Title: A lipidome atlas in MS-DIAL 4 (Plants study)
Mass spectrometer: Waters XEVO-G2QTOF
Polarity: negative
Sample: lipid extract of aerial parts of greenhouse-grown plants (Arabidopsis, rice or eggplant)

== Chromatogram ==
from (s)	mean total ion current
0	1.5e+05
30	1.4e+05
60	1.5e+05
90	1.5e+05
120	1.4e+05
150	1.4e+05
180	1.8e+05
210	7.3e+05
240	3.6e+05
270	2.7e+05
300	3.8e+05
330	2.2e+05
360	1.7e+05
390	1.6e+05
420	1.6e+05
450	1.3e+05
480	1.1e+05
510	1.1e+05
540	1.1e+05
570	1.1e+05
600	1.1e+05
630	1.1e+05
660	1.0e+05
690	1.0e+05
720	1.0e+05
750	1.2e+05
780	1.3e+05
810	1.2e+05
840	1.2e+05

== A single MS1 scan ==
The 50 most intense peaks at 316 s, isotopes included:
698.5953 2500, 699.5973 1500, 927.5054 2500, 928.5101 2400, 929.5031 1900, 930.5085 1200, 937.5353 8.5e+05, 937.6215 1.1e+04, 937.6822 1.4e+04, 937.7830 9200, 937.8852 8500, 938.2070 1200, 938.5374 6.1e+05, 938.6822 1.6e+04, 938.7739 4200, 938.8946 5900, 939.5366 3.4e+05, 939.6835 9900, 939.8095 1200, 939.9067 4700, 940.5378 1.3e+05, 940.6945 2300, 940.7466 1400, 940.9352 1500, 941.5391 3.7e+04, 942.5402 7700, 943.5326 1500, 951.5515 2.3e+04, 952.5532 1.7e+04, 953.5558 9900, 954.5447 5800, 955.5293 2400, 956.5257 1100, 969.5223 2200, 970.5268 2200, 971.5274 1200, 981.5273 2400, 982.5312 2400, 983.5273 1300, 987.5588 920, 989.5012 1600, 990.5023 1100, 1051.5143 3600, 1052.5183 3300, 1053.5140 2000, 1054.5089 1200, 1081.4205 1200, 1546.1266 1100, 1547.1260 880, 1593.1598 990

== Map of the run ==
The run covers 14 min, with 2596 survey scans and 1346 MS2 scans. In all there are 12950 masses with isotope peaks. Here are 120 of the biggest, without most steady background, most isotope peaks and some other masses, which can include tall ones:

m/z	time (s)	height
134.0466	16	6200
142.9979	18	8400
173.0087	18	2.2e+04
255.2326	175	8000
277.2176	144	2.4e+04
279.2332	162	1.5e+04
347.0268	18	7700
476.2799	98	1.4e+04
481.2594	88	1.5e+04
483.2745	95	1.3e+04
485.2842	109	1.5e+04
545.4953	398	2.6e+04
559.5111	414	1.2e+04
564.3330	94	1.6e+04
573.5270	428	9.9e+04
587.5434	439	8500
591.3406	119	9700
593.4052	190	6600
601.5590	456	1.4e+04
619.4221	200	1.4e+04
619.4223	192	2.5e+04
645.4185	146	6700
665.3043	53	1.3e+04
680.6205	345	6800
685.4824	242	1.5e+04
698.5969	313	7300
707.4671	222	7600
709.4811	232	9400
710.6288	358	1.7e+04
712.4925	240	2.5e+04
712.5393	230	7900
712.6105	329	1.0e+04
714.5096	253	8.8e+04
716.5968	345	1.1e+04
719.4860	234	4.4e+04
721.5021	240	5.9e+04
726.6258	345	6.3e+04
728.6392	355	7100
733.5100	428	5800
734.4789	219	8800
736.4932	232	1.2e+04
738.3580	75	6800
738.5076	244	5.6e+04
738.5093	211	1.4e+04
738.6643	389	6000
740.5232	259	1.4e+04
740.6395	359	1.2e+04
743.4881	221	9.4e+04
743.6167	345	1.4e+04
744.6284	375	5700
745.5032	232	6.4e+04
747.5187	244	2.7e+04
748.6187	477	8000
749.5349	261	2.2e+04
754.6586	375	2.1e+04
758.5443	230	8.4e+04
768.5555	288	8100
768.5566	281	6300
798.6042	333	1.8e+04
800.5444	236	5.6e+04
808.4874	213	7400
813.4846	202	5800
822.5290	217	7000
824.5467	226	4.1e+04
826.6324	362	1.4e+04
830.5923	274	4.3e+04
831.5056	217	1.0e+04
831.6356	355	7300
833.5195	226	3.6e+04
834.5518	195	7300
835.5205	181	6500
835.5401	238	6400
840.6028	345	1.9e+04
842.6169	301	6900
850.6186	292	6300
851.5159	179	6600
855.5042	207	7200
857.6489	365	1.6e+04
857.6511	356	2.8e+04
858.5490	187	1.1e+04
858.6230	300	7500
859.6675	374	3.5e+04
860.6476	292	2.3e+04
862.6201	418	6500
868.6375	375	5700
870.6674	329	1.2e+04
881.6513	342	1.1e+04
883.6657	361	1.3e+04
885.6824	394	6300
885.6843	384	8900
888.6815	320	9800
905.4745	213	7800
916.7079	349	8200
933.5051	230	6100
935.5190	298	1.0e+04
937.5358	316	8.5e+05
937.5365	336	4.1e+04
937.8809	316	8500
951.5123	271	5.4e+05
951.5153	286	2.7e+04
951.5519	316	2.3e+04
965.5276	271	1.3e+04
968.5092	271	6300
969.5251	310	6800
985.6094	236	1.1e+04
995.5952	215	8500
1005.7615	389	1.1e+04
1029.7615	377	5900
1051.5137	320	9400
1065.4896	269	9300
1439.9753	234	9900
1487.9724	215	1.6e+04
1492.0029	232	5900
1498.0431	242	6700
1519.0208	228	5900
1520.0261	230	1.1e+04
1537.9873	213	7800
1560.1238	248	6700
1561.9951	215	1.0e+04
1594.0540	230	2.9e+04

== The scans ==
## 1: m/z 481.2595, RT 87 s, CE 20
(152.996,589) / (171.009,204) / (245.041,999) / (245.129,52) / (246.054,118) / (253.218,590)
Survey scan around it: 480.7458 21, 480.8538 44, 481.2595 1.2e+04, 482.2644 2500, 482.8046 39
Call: LPG 16:1, C22H43O9P, [M-H]-; lysophosphatidylglycerol by its class-specific fragments.
Fragment ions:
- 152.996 C3H6O5P-
- 253.218 C16H29O2-

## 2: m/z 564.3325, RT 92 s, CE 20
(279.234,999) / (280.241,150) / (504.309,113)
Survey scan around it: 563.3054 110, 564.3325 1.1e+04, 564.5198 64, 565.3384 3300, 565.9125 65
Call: lysophosphatidylcholine; LPC 18:2; C26H50NO7P; [M+HCOO]-.
Fragment ions:
- 279.234 C18H31O2-
- 504.309 C25H47NO7P- (loss of C2H4O2)

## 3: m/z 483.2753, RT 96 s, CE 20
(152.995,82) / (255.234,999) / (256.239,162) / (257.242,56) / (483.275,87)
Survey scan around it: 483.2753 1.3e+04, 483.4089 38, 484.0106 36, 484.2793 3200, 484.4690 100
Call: Lipid: LPG 16:0 (C22H45O9P, [M-H]-).
Fragment ions:
- 255.234 C16H31O2-
- 483.275 C22H44O9P- (precursor)

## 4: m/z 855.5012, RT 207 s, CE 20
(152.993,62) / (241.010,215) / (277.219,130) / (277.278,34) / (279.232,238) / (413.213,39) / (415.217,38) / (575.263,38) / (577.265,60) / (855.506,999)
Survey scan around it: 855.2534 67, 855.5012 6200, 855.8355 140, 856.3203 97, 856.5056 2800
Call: PI 18:2_18:3, C45H77O13P, [M-H]-; phosphatidylinositol by its class-specific fragments.
Fragment ions:
- 279.232 C18H31O2-
- 413.213 C28H29O3-
- 575.263 C27H44O11P-
- 855.506 C45H76O13P- (precursor)

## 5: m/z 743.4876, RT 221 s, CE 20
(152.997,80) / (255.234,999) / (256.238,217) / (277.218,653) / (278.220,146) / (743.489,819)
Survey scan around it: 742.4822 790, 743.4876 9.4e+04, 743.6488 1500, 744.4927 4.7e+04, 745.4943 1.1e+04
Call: Lipid: PG 16:0_18:3 (C40H73O10P, [M-H]-).
Fragment ions:
- 152.997 C3H6O5P-
- 255.234 C16H31O2-
- 277.218 C18H29O2-
- 743.489 C40H72O10P- (precursor)

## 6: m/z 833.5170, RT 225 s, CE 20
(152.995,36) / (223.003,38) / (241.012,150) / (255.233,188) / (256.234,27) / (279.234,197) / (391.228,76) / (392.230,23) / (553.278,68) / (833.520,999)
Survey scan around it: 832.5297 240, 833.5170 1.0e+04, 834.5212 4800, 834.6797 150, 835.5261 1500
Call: Level 3: PI 16:0_18:2 | C43H79O13P | [M-H]-.
Fragment ions:
- 241.012 C6H10O8P-
- 255.233 C16H31O2-
- 279.234 C18H31O2-
- 553.278 C25H46O11P-
- 833.520 C43H78O13P- (precursor)

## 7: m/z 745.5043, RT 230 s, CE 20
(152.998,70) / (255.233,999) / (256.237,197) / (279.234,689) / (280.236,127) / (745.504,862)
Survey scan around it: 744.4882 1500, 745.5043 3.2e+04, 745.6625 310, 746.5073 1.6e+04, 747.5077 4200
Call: Ion C40H74O10P-, likely [M-H]- of C40H75O10P; structure open. Confidence 1.00. Likely class: Glycerophospholipids.
Fragment ions:
- 255.233 C16H31O2-
- 279.234 C18H31O2-
- 745.504 C40H74O10P- (precursor)

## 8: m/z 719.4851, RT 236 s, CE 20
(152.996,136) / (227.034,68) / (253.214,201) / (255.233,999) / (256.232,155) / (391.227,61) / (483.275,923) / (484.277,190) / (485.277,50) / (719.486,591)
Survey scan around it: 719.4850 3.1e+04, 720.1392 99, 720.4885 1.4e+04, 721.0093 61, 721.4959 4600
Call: Ion C38H72O10P-, likely [M-H]- of C38H73O10P; structure open. Confidence 0.99. Likely class: Glycerophospholipids.
Fragment ions:
- 152.996 C3H6O5P-
- 227.034 C13H7O4-
- 255.233 C16H31O2-
- 483.275 C22H44O9P-
- 719.486 C38H72O10P- (precursor)

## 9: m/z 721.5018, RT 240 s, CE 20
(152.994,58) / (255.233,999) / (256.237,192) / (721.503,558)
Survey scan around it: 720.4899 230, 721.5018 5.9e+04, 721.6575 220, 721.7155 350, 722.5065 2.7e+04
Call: PG 16:0_16:0, C38H75O10P, [M-H]- (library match). Branching and the place of the chain on the backbone are not determined.
Fragment ions:
- 255.233 C16H31O2-
- 721.503 C38H74O10P- (precursor)

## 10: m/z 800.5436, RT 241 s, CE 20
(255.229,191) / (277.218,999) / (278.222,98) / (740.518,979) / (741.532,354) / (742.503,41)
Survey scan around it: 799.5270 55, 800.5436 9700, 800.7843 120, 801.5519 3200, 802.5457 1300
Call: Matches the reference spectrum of PC 34:3: C42H78NO8P, ion [M+HCOO]-.
Fragment ions:
- 277.218 C18H29O2-

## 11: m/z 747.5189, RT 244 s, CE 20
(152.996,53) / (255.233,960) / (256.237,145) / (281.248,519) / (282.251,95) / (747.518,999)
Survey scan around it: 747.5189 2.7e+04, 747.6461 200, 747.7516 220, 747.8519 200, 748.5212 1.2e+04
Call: phosphatidylglycerol (or its isomer BMP); PG 16:0_18:1; C40H77O10P; [M-H]-.
Fragment ions:
- 152.996 C3H6O5P-
- 255.233 C16H31O2-
- 281.248 C18H33O2-
- 747.518 C40H76O10P- (precursor)

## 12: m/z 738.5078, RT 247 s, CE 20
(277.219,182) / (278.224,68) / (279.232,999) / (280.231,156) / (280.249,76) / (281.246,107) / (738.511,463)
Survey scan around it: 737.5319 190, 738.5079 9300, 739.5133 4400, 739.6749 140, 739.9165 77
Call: Ion C41H73NO8P-, likely [M-H]- of C41H74NO8P; structure open. Confidence 0.98. Likely class: Glycerophospholipids.
Fragment ions:
- 279.232 C18H31O2-
- 738.511 C41H73NO8P- (precursor)

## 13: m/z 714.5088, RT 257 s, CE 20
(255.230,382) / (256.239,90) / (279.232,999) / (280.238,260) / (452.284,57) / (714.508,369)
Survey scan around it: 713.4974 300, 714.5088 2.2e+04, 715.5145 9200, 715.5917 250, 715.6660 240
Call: PE 34:2, C39H74NO8P, [M-H]- (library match). Belongs to phosphatidylethanolamine.
Fragment ions:
- 279.232 C18H31O2-
- 714.508 C39H73NO8P- (precursor)

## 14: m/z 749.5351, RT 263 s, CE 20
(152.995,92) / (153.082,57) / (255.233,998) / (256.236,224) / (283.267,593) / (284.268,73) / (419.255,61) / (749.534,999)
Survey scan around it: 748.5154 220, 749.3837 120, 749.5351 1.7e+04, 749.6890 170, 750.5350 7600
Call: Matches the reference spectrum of PG 34:0: C40H79O10P, ion [M-H]-. Compound class: phosphatidylglycerol (or its isomer BMP).
Fragment ions:
- 152.995 C3H6O5P-
- 255.233 C16H31O2-
- 419.255 C21H40O6P-
- 749.534 C40H78O10P- (precursor)

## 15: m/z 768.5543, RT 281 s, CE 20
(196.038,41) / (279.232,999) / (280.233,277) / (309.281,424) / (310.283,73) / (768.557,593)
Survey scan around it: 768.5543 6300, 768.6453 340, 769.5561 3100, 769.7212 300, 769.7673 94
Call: Fragments are those of a phosphatidylethanolamine. Mass fits PE 18:2_20:1, C43H80NO8P, as [M-H]-.
Fragment ions:
- 196.038 C5H11NO5P-
- 279.232 C18H31O2-
- 309.281 C20H37O2-
- 768.557 C43H79NO8P- (precursor)

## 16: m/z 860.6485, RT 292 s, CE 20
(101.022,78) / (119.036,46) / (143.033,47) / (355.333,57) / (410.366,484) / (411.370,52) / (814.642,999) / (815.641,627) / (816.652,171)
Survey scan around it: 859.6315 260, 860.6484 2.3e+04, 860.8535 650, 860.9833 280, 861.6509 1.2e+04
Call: [M+HCOO]- of HexCer 40:1;O4, C46H89NO10; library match, given at the level the spectrum supports. Belongs to hexosylceramide.
Fragment ions:
- 119.036 C4H7O4-
- 410.366 C25H48NO3-
- 814.642 C46H88NO10- (loss of CH2O2)
- 816.652 C46H90NO10- (loss of CO2)

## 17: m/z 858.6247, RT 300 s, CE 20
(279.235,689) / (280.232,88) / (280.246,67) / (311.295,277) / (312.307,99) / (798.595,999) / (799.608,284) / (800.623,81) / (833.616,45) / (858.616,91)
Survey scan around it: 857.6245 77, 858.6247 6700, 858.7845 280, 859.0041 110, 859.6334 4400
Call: The fragments point to phosphatidylcholine: PC 18:2_20:0, C46H88NO8P, [M+HCOO]-.
Fragment ions:
- 311.295 C20H39O2-
- 799.608 C45H86NO8P-•
- 858.616 C47H89NO10P- (precursor)

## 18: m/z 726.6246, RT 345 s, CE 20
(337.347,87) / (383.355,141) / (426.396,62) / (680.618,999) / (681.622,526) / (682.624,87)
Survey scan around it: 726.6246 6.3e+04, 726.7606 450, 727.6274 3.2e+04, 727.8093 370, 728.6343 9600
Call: [M+HCOO]- of Cer 42:1;O4, C42H83NO5; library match, given at the level the spectrum supports. Belongs to ceramide.
Fragment ions:
- 337.347 C23H45O-
- 426.396 C26H52NO3-
- 680.618 C42H82NO5- (loss of CH2O2)

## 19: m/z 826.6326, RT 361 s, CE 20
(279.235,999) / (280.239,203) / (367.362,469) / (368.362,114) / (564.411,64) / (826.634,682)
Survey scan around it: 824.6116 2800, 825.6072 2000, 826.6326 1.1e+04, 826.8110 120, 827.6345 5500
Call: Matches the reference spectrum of PE 42:2: C47H90NO8P, ion [M-H]-. Belongs to phosphatidylethanolamine.

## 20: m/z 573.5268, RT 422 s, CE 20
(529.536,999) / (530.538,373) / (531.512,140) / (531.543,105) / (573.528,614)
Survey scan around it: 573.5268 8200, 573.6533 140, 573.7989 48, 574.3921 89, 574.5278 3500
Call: Ion C38H69O3-, likely [M-H]- of C38H70O3; structure open. Confidence 0.95.
Fragment ions:
- 529.536 C37H69O- (loss of CO2)
- 531.512 C36H67O2- (loss of C2H2O)
- 573.528 C38H69O3- (precursor)
Structure candidates for C38H70O3 [M-H]-, most likely first:
- CCCCCCCCCCCCCCCCCCCCCCCCCCCCCCCCCc1cc(O)cc(=O)o1 (in silico): 0.14
- something else: 0.86

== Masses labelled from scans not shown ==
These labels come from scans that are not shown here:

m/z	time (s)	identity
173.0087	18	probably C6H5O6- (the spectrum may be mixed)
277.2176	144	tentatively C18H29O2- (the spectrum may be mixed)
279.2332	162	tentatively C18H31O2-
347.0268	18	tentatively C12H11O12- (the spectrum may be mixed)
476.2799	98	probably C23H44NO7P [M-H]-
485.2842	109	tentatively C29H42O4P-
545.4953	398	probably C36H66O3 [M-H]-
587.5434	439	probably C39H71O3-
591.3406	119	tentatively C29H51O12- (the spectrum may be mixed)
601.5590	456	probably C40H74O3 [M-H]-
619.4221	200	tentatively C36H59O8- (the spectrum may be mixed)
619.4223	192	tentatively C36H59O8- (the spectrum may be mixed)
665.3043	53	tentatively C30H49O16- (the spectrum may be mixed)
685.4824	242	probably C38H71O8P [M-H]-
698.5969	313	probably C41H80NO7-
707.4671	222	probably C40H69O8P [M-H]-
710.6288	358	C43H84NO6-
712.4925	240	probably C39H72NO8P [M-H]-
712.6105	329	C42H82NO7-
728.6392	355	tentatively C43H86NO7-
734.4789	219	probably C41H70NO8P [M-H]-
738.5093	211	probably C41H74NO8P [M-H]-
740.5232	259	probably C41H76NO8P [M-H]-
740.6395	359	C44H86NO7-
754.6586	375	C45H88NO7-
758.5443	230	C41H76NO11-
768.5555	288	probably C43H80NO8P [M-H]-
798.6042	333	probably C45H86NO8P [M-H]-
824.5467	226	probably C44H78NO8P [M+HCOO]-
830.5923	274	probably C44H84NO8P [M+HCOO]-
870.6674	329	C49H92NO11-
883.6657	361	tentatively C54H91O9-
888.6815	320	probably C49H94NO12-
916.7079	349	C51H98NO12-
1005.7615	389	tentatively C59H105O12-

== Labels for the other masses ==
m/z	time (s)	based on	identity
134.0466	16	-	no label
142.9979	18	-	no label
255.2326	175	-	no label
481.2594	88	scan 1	LPG 16:1, C22H43O9P [M-H]-
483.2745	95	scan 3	LPG 16:0, C22H45O9P [M-H]-
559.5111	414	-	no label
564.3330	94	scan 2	LPC 18:2, C26H50NO7P [M+HCOO]-
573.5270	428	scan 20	probably C38H70O3 [M-H]-
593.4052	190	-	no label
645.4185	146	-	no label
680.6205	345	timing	probably [M-H]- of the molecule that gives 726.6258 (putatively Cer 42:1;O4)
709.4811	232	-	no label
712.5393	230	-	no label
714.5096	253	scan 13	putatively PE 34:2, C39H74NO8P [M-H]-
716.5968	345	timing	probably [M+Cl]- of the molecule that gives 726.6258 (putatively Cer 42:1;O4)
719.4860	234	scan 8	probably C38H73O10P [M-H]-
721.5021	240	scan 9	putatively PG 16:0_16:0 or its isomer BMP, C38H75O10P [M-H]-
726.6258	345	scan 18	putatively Cer 42:1;O4, C42H83NO5 [M+HCOO]-
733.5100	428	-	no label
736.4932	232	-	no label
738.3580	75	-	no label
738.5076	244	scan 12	probably C41H74NO8P [M-H]-
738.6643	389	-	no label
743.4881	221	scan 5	PG 16:0_18:3 or its isomer BMP, C40H73O10P [M-H]-
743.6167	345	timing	probably [M+NO3]- of the molecule that gives 726.6258 (putatively Cer 42:1;O4)
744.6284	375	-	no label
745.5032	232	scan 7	probably C40H75O10P [M-H]-
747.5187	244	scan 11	PG 16:0_18:1 or its isomer BMP, C40H77O10P [M-H]-
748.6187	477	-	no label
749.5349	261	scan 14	putatively PG 34:0 or its isomer BMP, C40H79O10P [M-H]-
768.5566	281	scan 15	PE 18:2_20:1, C43H80NO8P [M-H]-
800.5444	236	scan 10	putatively PC 34:3, C42H78NO8P [M+HCOO]-
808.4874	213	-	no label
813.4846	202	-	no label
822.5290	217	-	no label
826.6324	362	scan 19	putatively PE 42:2, C47H90NO8P [M-H]-
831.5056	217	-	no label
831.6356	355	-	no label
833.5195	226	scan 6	PI 16:0_18:2, C43H79O13P [M-H]-
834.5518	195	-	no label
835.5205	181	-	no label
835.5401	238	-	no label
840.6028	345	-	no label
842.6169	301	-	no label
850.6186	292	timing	probably [M+Cl]- of the molecule that gives 860.6476 (putatively HexCer 40:1;O4)
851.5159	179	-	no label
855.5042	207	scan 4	PI 18:2_18:3, C45H77O13P [M-H]-
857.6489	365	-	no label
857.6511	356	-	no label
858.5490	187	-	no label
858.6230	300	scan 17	PC 18:2_20:0, C46H88NO8P [M+HCOO]-
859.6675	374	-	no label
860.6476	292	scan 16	putatively HexCer 40:1;O4, C46H89NO10 [M+HCOO]-
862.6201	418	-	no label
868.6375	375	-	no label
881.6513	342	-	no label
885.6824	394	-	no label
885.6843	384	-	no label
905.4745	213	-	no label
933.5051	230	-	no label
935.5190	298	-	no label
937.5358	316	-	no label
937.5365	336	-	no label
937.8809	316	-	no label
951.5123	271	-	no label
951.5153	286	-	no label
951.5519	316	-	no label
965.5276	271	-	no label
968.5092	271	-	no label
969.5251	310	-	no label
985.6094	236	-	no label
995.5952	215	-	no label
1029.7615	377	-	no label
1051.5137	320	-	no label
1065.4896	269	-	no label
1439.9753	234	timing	probably [2M-H]- of the molecule that gives 719.4860 (C38H73O10P)
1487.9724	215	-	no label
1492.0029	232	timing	probably [2M-H]- of the molecule that gives 745.5032 (C40H75O10P)
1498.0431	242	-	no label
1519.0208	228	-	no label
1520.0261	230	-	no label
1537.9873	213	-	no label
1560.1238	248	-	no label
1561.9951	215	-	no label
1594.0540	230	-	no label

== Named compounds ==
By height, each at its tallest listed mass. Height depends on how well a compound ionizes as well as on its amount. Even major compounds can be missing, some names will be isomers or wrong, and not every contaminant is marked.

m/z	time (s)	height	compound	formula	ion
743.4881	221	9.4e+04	PG 16:0_18:3 or its isomer BMP	C40H73O10P	[M-H]-
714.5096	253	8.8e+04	putatively PE 34:2	C39H74NO8P	[M-H]-
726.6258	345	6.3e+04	putatively Cer 42:1;O4	C42H83NO5	[M+HCOO]-
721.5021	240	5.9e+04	putatively PG 16:0_16:0 or its isomer BMP	C38H75O10P	[M-H]-
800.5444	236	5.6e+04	putatively PC 34:3	C42H78NO8P	[M+HCOO]-
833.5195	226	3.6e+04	PI 16:0_18:2	C43H79O13P	[M-H]-
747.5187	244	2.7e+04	PG 16:0_18:1 or its isomer BMP	C40H77O10P	[M-H]-
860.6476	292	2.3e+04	putatively HexCer 40:1;O4	C46H89NO10	[M+HCOO]-
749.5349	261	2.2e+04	putatively PG 34:0 or its isomer BMP	C40H79O10P	[M-H]-
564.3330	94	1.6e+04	LPC 18:2	C26H50NO7P	[M+HCOO]-
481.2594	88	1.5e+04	LPG 16:1	C22H43O9P	[M-H]-
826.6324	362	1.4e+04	putatively PE 42:2	C47H90NO8P	[M-H]-
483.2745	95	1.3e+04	LPG 16:0	C22H45O9P	[M-H]-
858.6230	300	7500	PC 18:2_20:0	C46H88NO8P	[M+HCOO]-
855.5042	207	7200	PI 18:2_18:3	C45H77O13P	[M-H]-
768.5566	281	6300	PE 18:2_20:1	C43H80NO8P	[M-H]-